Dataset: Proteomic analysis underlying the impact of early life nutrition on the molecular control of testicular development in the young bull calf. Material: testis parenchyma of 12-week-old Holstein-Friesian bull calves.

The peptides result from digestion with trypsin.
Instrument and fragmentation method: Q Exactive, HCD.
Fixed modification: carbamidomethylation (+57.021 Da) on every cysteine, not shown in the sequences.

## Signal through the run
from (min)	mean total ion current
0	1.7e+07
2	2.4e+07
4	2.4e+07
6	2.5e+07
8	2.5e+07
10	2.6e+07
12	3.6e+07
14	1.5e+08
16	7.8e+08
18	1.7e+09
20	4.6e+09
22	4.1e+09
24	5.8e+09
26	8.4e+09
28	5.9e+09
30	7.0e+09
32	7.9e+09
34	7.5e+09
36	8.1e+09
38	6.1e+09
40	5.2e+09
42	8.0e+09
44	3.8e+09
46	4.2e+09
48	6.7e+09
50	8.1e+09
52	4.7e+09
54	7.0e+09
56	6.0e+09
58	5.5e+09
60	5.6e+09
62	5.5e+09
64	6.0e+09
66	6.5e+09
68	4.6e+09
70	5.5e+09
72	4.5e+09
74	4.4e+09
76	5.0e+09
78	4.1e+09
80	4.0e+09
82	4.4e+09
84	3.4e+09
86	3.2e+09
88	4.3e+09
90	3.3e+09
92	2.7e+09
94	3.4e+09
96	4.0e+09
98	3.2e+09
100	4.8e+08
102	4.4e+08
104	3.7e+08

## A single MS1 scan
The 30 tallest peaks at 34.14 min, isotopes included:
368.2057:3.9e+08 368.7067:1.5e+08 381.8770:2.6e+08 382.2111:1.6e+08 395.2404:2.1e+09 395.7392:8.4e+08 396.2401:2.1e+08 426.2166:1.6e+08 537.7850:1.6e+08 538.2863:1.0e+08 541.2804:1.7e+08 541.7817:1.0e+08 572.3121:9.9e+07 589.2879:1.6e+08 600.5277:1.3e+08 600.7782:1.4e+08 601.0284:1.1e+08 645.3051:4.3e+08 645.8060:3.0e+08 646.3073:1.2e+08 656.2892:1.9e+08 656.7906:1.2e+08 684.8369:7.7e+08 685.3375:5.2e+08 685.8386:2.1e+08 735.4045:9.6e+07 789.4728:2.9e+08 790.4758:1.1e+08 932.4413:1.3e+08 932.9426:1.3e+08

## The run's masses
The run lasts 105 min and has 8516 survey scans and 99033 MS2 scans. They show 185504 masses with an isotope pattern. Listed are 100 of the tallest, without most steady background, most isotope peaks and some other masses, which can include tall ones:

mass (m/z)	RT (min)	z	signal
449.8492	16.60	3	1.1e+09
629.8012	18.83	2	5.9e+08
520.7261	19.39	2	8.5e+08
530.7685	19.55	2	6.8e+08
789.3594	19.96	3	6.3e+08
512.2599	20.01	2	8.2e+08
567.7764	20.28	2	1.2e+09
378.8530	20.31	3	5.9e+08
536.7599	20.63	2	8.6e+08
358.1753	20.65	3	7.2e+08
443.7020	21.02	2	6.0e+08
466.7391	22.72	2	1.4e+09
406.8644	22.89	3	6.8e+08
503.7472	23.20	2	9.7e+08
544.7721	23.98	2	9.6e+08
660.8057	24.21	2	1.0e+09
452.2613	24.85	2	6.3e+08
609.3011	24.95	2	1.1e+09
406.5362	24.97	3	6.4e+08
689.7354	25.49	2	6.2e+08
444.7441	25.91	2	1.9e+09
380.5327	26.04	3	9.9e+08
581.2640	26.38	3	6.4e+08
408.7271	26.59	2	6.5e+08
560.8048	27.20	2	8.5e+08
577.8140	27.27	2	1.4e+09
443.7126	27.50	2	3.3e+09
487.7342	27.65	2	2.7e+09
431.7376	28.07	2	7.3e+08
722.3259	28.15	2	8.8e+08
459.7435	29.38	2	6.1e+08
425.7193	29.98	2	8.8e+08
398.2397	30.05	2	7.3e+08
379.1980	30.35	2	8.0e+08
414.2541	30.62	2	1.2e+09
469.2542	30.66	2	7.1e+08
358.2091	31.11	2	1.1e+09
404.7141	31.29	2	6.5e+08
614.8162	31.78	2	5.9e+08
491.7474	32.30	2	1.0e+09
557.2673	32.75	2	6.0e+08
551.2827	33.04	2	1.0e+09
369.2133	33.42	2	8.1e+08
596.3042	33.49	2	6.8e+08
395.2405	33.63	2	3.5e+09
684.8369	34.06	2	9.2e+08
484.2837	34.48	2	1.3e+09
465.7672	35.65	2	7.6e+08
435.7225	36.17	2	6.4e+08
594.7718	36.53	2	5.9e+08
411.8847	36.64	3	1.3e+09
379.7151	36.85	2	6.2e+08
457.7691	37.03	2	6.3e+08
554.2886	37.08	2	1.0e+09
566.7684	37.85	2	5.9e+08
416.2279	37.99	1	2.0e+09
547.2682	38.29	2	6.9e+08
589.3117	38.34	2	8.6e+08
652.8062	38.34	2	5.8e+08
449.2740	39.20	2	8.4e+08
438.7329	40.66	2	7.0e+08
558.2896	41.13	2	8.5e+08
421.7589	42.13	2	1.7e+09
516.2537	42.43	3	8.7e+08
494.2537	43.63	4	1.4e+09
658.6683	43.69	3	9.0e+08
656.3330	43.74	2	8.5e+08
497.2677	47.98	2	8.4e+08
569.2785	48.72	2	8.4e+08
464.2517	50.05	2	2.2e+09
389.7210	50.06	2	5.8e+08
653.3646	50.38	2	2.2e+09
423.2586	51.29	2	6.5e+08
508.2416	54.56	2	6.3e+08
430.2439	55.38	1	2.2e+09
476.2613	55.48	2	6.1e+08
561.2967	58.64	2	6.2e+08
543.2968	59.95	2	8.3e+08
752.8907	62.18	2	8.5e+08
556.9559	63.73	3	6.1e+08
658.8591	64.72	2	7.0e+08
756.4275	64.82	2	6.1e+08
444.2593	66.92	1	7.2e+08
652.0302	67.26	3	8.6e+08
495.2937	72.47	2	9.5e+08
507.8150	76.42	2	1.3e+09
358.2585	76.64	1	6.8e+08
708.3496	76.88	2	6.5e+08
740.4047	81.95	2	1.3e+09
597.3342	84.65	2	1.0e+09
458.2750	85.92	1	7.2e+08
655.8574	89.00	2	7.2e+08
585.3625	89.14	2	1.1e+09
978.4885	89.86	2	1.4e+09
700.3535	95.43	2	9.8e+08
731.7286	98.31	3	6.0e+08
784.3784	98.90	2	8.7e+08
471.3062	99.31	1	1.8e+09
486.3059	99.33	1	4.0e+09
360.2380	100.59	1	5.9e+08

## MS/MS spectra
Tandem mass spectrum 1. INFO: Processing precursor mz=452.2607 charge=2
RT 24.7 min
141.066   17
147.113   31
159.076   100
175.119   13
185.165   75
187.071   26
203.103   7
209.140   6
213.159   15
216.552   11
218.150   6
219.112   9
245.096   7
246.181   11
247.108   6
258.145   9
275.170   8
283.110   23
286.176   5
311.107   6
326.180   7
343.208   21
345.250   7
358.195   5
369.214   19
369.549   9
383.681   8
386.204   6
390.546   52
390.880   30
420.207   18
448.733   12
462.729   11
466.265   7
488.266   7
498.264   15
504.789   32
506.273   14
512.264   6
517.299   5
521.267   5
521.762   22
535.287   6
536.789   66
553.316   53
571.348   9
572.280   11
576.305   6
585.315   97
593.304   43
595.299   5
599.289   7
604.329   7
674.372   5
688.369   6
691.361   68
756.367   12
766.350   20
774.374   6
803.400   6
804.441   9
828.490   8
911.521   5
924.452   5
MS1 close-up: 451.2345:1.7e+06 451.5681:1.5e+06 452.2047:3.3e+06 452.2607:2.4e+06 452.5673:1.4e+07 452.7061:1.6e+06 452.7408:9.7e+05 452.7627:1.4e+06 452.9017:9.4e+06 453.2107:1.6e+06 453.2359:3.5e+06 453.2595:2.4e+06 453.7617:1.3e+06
Interpretation: VISSIEQK
Conf.: confident
Also possible: none
Peak annotations: 147.113 (y1), 185.165 (a2), 213.159 (b2), 258.145 (y2-NH3), 275.170 (y2), 369.214 (b4-H2O), 386.204 (y3-H2O), 517.299 (y4), 604.329 (y5), 691.361 (y6), 804.441 (y7)

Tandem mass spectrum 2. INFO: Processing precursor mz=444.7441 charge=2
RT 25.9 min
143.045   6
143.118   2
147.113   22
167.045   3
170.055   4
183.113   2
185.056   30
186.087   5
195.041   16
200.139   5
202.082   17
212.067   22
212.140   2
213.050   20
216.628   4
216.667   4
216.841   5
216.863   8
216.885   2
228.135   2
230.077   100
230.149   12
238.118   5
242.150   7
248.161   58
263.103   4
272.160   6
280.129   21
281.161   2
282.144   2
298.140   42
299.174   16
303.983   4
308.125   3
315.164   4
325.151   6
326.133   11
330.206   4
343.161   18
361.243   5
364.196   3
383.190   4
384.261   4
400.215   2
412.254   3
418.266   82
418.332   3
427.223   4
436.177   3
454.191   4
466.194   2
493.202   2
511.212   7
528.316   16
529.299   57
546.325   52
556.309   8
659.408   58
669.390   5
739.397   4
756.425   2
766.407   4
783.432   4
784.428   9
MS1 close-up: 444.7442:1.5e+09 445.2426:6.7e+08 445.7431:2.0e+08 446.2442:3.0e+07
Interpretation: DNIQGITK
Conf.: confident
Also possible: none
Peak annotations: 147.113 (y1), 186.087 (int. QG), 200.139 (int. NI-CO), 202.082 (a2), 212.067 (b2-H2O), 213.050 (b2-NH3), 228.135 (int. NI), 230.077 (b2), 230.149 (y2-H2O), 242.150 (int. IQ), 248.161 (y2), 272.160 (int. GIT), 299.174 (int. IQG), 315.164 (a3), 325.151 (b3-H2O), 326.133 (b3-NH3), 330.206 (y6++), 343.161 (b3), 361.243 (y3), 412.254 (int. IQGI), 418.266 (y4), 454.191 (b4-NH3), 511.212 (b5-NH3), 528.316 (y5-H2O), 529.299 (y5-NH3), 546.325 (y5), 659.408 (y6), 756.425 (y7-NH3)

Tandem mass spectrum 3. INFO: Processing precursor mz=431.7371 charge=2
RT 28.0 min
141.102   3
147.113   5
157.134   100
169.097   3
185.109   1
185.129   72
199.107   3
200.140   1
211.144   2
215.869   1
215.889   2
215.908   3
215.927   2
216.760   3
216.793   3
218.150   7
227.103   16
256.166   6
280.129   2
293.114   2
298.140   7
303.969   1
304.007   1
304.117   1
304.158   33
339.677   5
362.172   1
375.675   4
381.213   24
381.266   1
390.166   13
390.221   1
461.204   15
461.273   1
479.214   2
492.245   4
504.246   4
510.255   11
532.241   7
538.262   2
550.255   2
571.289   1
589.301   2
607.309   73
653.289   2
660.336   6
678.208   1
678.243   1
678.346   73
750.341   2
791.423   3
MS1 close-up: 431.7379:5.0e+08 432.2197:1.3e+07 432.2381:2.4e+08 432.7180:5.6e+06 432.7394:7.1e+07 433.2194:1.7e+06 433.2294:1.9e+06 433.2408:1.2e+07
Interpretation: ALAPEYAK
Conf.: confident
Also possible: none
Peak annotations: 141.102 (int. AP-CO), 147.113 (y1), 157.134 (a2), 169.097 (int. AP), 185.129 (b2), 199.107 (int. PE-CO), 200.140 (y2-H2O), 218.150 (y2), 227.103 (int. PE), 256.166 (b3), 280.129 (int. APE-H2O), 293.114 (int. EY), 298.140 (int. APE), 304.158 (y5++), 339.677 (y6++), 381.213 (y3), 390.166 (int. PEY), 461.204 (int. APEY), 492.245 (y4-H2O), 510.255 (y4), 589.301 (y5-H2O), 607.309 (y5), 660.336 (y6-H2O), 678.346 (y6), 791.423 (y7)

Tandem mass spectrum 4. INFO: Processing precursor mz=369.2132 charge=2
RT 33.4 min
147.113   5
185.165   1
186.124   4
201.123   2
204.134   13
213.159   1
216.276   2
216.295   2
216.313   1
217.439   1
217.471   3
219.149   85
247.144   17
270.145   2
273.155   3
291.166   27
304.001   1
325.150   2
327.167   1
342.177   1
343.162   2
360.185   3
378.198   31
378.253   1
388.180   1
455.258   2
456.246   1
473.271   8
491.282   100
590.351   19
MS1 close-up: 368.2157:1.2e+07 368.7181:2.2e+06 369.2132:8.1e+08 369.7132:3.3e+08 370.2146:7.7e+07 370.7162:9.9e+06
Interpretation: FVLSSGK
Conf.: confident
Also possible: none
Peak annotations: 147.113 (y1), 185.165 (int. VL-CO), 186.124 (y2-H2O), 201.123 (int. LS), 204.134 (y2), 213.159 (int. VL), 219.149 (a2), 247.144 (b2), 273.155 (y3-H2O), 291.166 (y3), 360.185 (y4-H2O), 378.198 (y4), 473.271 (y5-H2O), 491.282 (y5), 590.351 (y6)

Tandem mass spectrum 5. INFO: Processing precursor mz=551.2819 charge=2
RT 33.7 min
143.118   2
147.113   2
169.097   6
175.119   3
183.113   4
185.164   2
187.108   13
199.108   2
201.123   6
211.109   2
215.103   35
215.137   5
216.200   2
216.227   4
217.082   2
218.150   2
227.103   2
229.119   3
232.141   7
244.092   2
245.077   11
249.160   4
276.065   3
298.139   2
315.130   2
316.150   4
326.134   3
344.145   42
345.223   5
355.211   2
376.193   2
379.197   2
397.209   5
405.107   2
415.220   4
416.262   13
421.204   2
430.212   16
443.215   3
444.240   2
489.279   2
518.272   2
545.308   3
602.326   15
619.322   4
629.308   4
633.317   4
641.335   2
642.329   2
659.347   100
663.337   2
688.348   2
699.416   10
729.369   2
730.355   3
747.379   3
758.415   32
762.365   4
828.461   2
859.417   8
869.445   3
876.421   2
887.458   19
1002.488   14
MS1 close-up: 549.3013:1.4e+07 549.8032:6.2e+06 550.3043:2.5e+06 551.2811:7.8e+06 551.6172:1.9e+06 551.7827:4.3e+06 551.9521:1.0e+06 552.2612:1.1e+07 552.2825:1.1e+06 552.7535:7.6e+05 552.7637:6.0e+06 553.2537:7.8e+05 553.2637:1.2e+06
Interpretation: VDEVGGEALGR
Conf.: confident
Also possible: none
Peak annotations: 175.119 (y1), 187.108 (a2), 201.123 (int. EV-CO), 211.109 (int. EV-H2O), 215.103 (b2), 217.082 (int. DE-CO), 229.119 (int. EV), 232.141 (y2), 244.092 (int. GGE), 245.077 (int. DE), 315.130 (int. GGEA), 316.150 (a3), 326.134 (b3-H2O), 344.145 (b3), 345.223 (y3), 415.220 (a4), 416.262 (y4), 443.215 (b4), 545.308 (y5), 602.326 (y6), 641.335 (y7-H2O), 659.347 (y7), 758.415 (y8), 869.445 (y9-H2O), 887.458 (y9), 1002.488 (y10)
Apparently also in the isolation window: CDEPILSNR/2 at m/z 552.26, with 276.065 (b2), 376.193 (y3), 405.107 (b3), 489.279 (y4), 699.416 (y6), 828.461 (y7)

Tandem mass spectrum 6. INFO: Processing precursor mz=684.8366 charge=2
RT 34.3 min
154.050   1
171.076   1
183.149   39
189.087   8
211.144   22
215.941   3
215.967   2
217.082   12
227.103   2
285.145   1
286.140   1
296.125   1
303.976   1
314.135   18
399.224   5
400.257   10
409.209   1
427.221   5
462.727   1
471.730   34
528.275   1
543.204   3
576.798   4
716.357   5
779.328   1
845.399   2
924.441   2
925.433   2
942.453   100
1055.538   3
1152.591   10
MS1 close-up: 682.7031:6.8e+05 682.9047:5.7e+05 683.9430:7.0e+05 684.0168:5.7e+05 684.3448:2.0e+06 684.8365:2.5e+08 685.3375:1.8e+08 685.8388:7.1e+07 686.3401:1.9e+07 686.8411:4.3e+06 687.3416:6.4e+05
Interpretation: SEPIPESNDGPVK
Conf.: confident
Also possible: none
Peak annotations: 183.149 (int. PI-CO), 189.087 (a2), 211.144 (int. PI), 217.082 (b2), 227.103 (int. EP), 286.140 (a3), 296.125 (b3-H2O), 314.135 (b3), 399.224 (a4), 400.257 (y4), 409.209 (b4-H2O), 427.221 (b4), 462.727 (y9-H2O++), 471.730 (y9++), 528.275 (y10++), 543.204 (int. PESND), 576.798 (y11++), 716.357 (y7), 845.399 (y8), 924.441 (y9-H2O), 925.433 (y9-NH3), 942.453 (y9), 1055.538 (y10), 1152.591 (y11)

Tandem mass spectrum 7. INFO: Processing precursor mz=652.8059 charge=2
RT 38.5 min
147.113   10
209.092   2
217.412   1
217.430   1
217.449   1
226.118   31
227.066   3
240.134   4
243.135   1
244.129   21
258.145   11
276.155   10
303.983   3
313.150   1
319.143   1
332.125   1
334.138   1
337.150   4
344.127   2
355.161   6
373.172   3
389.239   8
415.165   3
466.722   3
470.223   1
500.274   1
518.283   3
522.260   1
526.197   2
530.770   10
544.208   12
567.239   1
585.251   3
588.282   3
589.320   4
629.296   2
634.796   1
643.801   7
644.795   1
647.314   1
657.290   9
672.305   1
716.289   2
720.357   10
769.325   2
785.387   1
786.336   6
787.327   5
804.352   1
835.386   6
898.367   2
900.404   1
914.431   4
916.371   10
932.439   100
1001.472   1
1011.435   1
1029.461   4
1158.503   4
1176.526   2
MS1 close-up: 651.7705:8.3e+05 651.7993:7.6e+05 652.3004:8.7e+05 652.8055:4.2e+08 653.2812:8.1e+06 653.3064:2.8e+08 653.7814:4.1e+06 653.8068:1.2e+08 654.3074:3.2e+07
Interpretation: [+42.0106]-SDKPDMAEIEK
Conf.: confident
Also possible: none
Peak annotations: 147.113 (y1), 227.066 (b2-H2O), 243.135 (int. EI), 244.129 (int. DK), 258.145 (y2-H2O), 276.155 (y2), 332.125 (int. MAE), 344.127 (int. PDM), 355.161 (b3-H2O), 373.172 (b3), 389.239 (y3), 415.165 (int. PDMA), 466.722 (y8++), 470.223 (b4), 500.274 (y4-H2O), 518.283 (y4), 522.260 (y9-NH3++), 530.770 (y9++), 544.208 (int. PDMAE), 567.239 (b5-H2O), 585.251 (b5), 588.282 (y10++), 589.320 (y5), 643.801 (precursor-H2O++), 657.290 (int. PDMAEI), 716.289 (b6), 720.357 (y6), 769.325 (b7-H2O), 787.327 (b7), 835.386 (y7), 898.367 (b8-H2O), 914.431 (y8-H2O), 916.371 (b8), 932.439 (y8), 1029.461 (b9), 1158.503 (b10)

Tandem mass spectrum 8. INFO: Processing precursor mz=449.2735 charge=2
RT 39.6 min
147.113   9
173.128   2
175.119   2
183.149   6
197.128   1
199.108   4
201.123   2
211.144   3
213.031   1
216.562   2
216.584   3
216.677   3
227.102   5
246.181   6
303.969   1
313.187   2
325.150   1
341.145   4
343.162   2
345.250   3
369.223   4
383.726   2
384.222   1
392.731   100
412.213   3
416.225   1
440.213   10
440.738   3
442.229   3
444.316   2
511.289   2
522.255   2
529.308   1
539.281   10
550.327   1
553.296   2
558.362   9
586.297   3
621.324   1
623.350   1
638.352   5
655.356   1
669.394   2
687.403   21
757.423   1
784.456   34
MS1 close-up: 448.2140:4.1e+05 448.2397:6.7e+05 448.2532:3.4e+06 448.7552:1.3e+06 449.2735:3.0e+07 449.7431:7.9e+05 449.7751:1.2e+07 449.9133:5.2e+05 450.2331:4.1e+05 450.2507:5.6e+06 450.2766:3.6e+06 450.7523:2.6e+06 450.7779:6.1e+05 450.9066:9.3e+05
Interpretation: LPENVVVK
Conf.: confident
Also possible: none
Peak annotations: 147.113 (y1), 183.149 (a2), 199.108 (int. PE-CO), 211.144 (b2), 227.102 (int. PE), 246.181 (y2), 313.187 (int. NVV), 325.150 (int. ENV-H2O), 341.145 (int. PEN), 343.162 (int. ENV), 345.250 (y3), 383.726 (y7-H2O++), 384.222 (y7-NH3++), 392.731 (y7++), 440.213 (int. PENV), 442.229 (int. ENVV), 444.316 (y4), 539.281 (int. PENVV), 553.296 (b5), 558.362 (y5), 638.352 (int. PENVVV), 669.394 (y6-H2O), 687.403 (y6), 784.456 (y7)

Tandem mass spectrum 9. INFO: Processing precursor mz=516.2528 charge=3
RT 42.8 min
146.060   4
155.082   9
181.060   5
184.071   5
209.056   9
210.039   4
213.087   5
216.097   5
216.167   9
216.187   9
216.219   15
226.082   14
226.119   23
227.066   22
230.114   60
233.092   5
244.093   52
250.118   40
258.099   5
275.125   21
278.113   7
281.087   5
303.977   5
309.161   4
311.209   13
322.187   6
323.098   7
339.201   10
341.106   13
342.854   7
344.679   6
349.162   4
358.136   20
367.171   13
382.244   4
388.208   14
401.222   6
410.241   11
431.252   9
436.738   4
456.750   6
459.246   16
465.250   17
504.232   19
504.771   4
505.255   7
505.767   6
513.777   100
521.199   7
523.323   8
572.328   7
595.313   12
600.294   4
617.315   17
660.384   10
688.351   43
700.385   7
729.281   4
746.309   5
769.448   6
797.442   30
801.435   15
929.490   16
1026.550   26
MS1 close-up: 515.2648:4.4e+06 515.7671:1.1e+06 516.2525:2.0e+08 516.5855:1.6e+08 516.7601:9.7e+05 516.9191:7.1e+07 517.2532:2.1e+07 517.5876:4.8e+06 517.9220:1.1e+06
Interpretation: DQNYPGAIAIHHPN
Conf.: confident
Also possible: none
Peak annotations: 155.082 (int. PG), 213.087 (y2-NH3), 216.097 (a2), 226.082 (b2-H2O), 226.119 (int. PGA), 227.066 (b2-NH3), 230.114 (y2), 244.093 (b2), 250.118 (int. NY-CO), 275.125 (int. HH), 278.113 (int. NY), 309.161 (y5++), 322.187 (int. AIH), 339.201 (int. PGAI), 341.106 (b3-NH3), 344.679 (y6++), 349.162 (y3-H2O), 358.136 (b3), 367.171 (y3), 388.208 (int. IHH), 401.222 (y7++), 410.241 (int. PGAIA), 436.738 (y8++), 459.246 (int. AIHH), 465.250 (y9++), 504.232 (y4), 513.777 (y10++), 521.199 (b4), 523.323 (int. PGAIAI), 595.313 (y11++), 600.294 (y5-NH3), 617.315 (y5), 688.351 (y6), 729.281 (b7-NH3), 746.309 (b7), 801.435 (y7), 929.490 (y9), 1026.550 (y10)

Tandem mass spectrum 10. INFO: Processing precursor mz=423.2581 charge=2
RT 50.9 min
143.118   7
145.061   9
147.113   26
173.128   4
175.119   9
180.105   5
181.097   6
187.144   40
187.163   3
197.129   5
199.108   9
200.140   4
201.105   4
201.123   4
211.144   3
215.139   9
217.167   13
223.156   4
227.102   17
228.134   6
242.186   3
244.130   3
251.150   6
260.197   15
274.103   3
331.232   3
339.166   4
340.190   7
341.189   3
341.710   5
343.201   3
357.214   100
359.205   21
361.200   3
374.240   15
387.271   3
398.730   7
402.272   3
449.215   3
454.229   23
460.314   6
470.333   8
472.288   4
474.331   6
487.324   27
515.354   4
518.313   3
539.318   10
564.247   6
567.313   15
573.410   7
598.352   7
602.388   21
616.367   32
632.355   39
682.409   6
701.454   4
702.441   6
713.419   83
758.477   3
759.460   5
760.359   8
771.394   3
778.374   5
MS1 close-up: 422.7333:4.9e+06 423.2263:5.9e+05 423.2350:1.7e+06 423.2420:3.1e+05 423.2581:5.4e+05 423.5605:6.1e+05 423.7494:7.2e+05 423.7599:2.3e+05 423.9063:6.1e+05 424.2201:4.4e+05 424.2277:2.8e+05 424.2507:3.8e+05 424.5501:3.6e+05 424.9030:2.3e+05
Interpretation: SGVSLAALK
Conf.: probable
Also possible: none
Peak annotations: 145.061 (b2), 147.113 (y1), 242.186 (y2-H2O), 244.130 (b3), 260.197 (y2), 331.232 (y3), 402.272 (y4), 515.354 (y5), 602.388 (y6), 701.454 (y7), 758.477 (y8)

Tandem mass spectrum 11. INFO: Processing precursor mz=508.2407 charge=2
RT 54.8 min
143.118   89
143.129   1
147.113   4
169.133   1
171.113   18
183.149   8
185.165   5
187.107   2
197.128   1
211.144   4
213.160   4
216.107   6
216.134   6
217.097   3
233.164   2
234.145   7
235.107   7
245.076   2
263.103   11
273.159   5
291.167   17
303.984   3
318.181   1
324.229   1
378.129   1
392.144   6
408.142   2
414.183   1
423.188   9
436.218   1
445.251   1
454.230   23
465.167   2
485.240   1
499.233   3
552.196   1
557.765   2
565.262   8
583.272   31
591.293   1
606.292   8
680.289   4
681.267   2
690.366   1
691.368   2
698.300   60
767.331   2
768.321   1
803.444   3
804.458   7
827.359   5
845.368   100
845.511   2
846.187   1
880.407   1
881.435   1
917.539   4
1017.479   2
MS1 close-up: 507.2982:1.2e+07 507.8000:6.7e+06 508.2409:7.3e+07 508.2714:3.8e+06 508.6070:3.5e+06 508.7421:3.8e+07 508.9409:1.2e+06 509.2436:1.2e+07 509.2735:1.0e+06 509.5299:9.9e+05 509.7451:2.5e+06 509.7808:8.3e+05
Interpretation: GLFDEYGSK
Conf.: confident
Also possible: none
Peak annotations: 143.118 (a2), 147.113 (y1), 171.113 (b2), 216.134 (y2-H2O), 234.145 (y2), 235.107 (int. FD-CO), 245.076 (int. DE), 263.103 (int. FD), 273.159 (y3-H2O), 291.167 (y3), 318.181 (b3), 392.144 (int. FDE), 408.142 (int. DEY), 414.183 (y7-H2O++), 423.188 (y7++), 436.218 (y4-H2O), 454.230 (y4), 499.233 (precursor-H2O++), 565.262 (y5-H2O), 583.272 (y5), 680.289 (y6-H2O), 681.267 (y6-NH3), 698.300 (y6), 827.359 (y7-H2O), 845.368 (y7)

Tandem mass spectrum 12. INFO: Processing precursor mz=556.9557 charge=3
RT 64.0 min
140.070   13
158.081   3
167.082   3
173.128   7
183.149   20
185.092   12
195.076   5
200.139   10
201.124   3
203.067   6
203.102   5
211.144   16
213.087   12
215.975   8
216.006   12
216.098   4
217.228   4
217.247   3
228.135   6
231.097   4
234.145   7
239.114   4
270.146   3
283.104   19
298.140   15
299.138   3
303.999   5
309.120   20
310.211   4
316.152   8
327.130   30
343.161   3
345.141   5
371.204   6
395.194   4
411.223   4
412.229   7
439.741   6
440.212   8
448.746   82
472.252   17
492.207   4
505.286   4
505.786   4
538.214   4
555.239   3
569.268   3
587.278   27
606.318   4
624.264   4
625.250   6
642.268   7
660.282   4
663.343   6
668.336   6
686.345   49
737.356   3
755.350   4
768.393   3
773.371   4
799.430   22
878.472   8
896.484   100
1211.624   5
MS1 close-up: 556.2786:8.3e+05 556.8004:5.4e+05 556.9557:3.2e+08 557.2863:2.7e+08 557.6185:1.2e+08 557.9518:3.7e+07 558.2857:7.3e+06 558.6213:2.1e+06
Interpretation: ETNLDSLPLVDTHSK
Conf.: confident
Also possible: none
Peak annotations: 173.128 (int. SL-CO), 183.149 (int. LP-CO), 200.139 (int. NL-CO), 201.124 (int. SL), 203.067 (int. DS), 203.102 (a2), 211.144 (int. LP), 213.087 (b2-H2O), 216.098 (int. TN), 228.135 (int. NL), 231.097 (b2), 234.145 (y2), 239.114 (int. TH), 298.140 (int. LDS-H2O), 310.211 (int. PLV), 316.152 (int. LDS), 327.130 (b3-H2O), 343.161 (int. NLD), 345.141 (b3), 371.204 (y3), 439.741 (y8-H2O++), 440.212 (b4-H2O), 448.746 (y8++), 472.252 (y4), 505.286 (y9++), 505.786 (y9++ isotope), 555.239 (b5-H2O), 569.268 (y5-H2O), 587.278 (y5), 606.318 (y11++), 642.268 (b6-H2O), 660.282 (b6), 663.343 (int. PLVDTH), 668.336 (y6-H2O), 686.345 (y6), 755.350 (b7-H2O), 773.371 (b7), 799.430 (y7), 878.472 (y8-H2O), 896.484 (y8), 1211.624 (y11)

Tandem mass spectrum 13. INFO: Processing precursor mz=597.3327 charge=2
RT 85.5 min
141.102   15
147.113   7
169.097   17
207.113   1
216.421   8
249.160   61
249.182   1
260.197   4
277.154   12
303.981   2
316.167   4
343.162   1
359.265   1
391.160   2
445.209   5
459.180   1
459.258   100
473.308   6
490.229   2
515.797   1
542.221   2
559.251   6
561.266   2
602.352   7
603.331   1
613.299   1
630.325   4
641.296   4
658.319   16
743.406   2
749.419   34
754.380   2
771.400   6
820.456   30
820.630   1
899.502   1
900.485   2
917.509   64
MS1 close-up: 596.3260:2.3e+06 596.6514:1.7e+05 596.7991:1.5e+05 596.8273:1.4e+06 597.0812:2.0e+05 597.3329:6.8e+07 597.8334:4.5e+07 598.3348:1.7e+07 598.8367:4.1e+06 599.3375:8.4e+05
Interpretation: YLPAFENVLK
Conf.: confident
Also possible: none
Peak annotations: 141.102 (int. PA-CO), 147.113 (y1), 169.097 (int. PA), 249.160 (a2), 260.197 (y2), 277.154 (b2), 316.167 (int. PAF), 343.162 (int. ENV), 359.265 (y3), 391.160 (int. FEN), 445.209 (int. PAFE), 459.258 (y8++), 473.308 (y4), 490.229 (int. FENV), 515.797 (y9++), 559.251 (int. PAFEN), 602.352 (y5), 658.319 (int. PAFENV), 749.419 (y6), 820.456 (y7), 899.502 (y8-H2O), 900.485 (y8-NH3), 917.509 (y8)

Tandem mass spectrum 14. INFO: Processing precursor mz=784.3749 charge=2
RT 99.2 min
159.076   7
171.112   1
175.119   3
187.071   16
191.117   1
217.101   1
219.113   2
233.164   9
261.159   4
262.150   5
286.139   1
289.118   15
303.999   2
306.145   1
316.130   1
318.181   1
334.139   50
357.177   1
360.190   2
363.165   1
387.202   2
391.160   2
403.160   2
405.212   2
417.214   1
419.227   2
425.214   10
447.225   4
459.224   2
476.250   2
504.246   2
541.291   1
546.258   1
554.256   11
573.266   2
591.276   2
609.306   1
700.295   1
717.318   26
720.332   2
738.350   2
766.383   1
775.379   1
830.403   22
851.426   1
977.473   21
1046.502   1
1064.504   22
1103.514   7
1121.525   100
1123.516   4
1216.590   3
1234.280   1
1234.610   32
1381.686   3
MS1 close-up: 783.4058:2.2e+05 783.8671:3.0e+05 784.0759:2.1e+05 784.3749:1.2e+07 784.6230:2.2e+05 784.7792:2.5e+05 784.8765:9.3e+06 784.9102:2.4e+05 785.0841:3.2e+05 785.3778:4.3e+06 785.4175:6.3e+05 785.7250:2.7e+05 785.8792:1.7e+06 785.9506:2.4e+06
Interpretation: DAFLGSFLYEYSR
Conf.: confident
Also possible: none
Peak annotations: 159.076 (a2), 171.112 (int. LG), 175.119 (y1), 187.071 (b2), 191.117 (int. AF-CO), 219.113 (int. AF), 233.164 (int. FL-CO), 261.159 (int. FL), 262.150 (y2), 306.145 (a3), 316.130 (b3-H2O), 318.181 (int. FLG), 334.139 (b3), 405.212 (int. FLGS), 419.227 (a4), 425.214 (y3), 447.225 (b4), 476.250 (a5), 504.246 (b5), 554.256 (y4), 573.266 (b6-H2O), 591.276 (b6), 700.295 (y5-NH3), 717.318 (y5), 720.332 (b7-H2O), 738.350 (b7), 830.403 (y6), 851.426 (b8), 977.473 (y7), 1046.502 (y8-H2O), 1064.504 (y8), 1103.514 (y9-H2O), 1121.525 (y9), 1216.590 (y10-H2O), 1234.610 (y10), 1381.686 (y11)

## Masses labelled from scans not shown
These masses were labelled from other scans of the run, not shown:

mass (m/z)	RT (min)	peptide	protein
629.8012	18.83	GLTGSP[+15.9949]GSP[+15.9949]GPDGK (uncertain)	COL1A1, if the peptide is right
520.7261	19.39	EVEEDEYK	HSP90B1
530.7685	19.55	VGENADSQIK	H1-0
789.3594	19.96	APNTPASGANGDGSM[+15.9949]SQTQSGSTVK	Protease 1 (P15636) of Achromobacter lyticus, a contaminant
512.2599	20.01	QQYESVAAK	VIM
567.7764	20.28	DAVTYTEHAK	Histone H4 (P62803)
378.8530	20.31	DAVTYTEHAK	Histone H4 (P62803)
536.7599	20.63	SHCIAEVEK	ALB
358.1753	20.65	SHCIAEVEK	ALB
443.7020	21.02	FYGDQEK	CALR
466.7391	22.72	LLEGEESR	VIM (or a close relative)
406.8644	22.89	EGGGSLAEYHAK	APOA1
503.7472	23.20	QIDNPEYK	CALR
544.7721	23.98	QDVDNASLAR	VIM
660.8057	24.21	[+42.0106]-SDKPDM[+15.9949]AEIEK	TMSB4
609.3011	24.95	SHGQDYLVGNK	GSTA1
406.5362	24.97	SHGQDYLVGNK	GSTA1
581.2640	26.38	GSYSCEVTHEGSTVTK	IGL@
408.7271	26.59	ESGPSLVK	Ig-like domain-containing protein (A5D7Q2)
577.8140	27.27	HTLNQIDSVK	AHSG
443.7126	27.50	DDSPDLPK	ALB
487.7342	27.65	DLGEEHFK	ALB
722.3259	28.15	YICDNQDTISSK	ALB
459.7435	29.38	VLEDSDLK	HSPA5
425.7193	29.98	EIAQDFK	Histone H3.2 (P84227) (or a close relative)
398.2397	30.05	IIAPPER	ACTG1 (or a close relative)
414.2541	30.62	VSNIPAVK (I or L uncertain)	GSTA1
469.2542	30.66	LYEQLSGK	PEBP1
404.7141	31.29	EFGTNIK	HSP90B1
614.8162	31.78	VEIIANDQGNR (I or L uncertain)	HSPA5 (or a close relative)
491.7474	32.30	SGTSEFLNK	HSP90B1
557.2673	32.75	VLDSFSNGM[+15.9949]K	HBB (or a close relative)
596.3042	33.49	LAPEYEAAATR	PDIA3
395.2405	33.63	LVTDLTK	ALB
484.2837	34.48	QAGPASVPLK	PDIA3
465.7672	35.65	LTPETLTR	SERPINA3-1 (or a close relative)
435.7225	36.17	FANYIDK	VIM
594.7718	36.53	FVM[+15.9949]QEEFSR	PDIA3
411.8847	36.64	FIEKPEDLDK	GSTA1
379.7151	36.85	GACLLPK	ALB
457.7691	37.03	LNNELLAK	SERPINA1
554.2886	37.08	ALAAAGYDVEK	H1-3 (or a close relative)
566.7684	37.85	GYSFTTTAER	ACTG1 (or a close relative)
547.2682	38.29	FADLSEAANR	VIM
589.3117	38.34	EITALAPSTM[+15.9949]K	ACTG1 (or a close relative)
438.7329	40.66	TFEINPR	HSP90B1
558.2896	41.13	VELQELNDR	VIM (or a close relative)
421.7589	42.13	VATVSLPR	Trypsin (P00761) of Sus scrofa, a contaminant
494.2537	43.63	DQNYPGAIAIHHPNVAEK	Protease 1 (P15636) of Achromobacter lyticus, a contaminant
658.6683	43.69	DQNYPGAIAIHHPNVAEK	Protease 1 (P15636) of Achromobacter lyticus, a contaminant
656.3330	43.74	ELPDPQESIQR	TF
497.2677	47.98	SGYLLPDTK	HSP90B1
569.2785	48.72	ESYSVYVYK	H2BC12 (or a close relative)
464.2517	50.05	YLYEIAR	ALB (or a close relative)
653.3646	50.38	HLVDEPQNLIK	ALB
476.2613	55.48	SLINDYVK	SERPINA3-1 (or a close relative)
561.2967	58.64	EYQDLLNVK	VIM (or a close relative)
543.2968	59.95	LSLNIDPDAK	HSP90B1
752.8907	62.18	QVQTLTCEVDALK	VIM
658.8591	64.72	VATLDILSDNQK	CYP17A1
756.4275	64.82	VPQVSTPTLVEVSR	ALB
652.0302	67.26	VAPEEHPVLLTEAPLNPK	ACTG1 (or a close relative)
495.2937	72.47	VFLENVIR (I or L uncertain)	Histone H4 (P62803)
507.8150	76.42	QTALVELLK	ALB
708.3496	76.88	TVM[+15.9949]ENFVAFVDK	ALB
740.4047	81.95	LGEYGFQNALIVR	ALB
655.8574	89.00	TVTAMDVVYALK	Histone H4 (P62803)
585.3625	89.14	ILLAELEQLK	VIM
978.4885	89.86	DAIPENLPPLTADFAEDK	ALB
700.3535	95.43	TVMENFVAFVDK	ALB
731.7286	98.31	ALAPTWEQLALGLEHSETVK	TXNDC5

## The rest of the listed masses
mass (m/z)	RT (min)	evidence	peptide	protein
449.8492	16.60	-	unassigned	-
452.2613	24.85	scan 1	VISSIEQK	YWHAB (or a close relative)
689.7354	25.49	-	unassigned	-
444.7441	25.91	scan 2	DNIQGITK	Histone H4 (P62803)
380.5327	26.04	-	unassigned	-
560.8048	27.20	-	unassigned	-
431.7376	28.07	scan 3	ALAPEYAK	P4HB
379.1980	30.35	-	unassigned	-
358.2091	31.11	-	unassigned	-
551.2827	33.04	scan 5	VDEVGGEALGR	HBB (or a close relative)
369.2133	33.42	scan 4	FVLSSGK	CALR
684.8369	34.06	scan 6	SEPIPESNDGPVK	PDIA3
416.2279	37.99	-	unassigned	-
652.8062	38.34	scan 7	[+42.0106]-SDKPDMAEIEK	TMSB4
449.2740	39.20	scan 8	LPENVVVK	SERPINA3-1 (or a close relative)
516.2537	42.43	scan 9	DQNYPGAIAIHHPN	Protease 1 (P15636) of Achromobacter lyticus, a contaminant
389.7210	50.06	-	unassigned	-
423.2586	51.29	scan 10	SGVSLAALK	H1-3 (or a close relative)
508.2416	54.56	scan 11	GLFDEYGSK	HSP90B1
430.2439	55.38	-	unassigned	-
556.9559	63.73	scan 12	ETNLDSLPLVDTHSK	VIM
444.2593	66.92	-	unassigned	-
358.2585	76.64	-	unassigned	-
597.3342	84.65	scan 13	YLPAFENVLK	GSTA1
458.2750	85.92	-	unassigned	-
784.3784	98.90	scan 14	DAFLGSFLYEYSR	ALB
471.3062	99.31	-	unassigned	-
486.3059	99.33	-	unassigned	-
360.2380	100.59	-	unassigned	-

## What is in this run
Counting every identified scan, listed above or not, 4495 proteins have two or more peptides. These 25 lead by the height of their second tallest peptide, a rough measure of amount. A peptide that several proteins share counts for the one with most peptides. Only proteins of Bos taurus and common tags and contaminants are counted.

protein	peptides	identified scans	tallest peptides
Albumin (ALB, P02769)	93	744	3.5e+09 3.3e+09 2.9e+09
Actin, cytoplasmic 2 (ACTG1, P63258)	45	268	1.4e+09 1.2e+09 8.6e+08
Glutathione S-transferase A1 (GSTA1, Q28035)	27	149	1.3e+09 1.2e+09 1.1e+09
Vimentin (VIM, P48616)	88	454	1.4e+09 1.1e+09 9.6e+08
Endoplasmin (HSP90B1, Q95M18)	86	588	1.3e+09 1.0e+09 8.5e+08
Histone H1.3 (H1-3, A7MAZ5)	16	44	1.5e+09 1.0e+09 6.5e+08
Histone H4 (P62803)	16	97	1.9e+09 9.5e+08 7.2e+08
Protein disulfide-isomerase A3 (PDIA3, P38657)	66	284	1.3e+09 9.2e+08 6.8e+08
Protease 1 (P15636, Achromobacter lyticus), a common contaminant	44	131	1.4e+09 8.7e+08 6.3e+08
Histone H3.2 (P84227) (or a close relative)	8	19	8.8e+08 8.7e+08 1.3e+08
Histone H2B type 1-K (H2BC12, Q2M2T1) (or a close relative)	20	93	2.1e+09 8.4e+08 3.8e+08
Calreticulin (CALR, P52193)	39	184	9.7e+08 8.1e+08 6.0e+08
Serpin A3-1 (SERPINA3-1, Q9TTE1) (or a close relative)	22	77	8.4e+08 7.6e+08 6.1e+08
Endoplasmic reticulum chaperone BiP (HSPA5, Q0VCX2)	54	236	7.7e+08 7.3e+08 6.1e+08
Phosphatidylethanolamine-binding protein 1 (PEBP1, P13696)	17	55	9.2e+08 7.1e+08 3.4e+08
Hemoglobin subunit beta (HBB, P02070)	20	108	1.0e+09 6.3e+08 6.0e+08
Protein disulfide-isomerase (P4HB, P05307)	50	201	7.3e+08 5.7e+08 4.8e+08
Serotransferrin (TF, Q29443)	70	285	8.5e+08 5.4e+08 5.2e+08
Collagen alpha-1(I) chain (COL1A1, P02453)	41	128	5.9e+08 5.4e+08 5.0e+08
Calnexin (CANX, A7Z066)	39	107	5.7e+08 5.3e+08 3.2e+08
Alpha-1-antiproteinase (SERPINA1, P34955)	29	128	6.3e+08 5.0e+08 3.6e+08
Calmodulin (CALM, P62157)	10	33	5.5e+08 4.8e+08 2.7e+08
Ig-like domain-containing protein (A0A3Q1M3L6)	17	81	7.5e+08 4.7e+08 1.8e+08
Alpha-2-HS-glycoprotein (AHSG, P12763)	15	99	1.4e+09 4.6e+08 3.0e+08
H1.5 linker histone, cluster member (H1-5, A0AAA9S219)	8	16	5.3e+08 4.2e+08 7.3e+07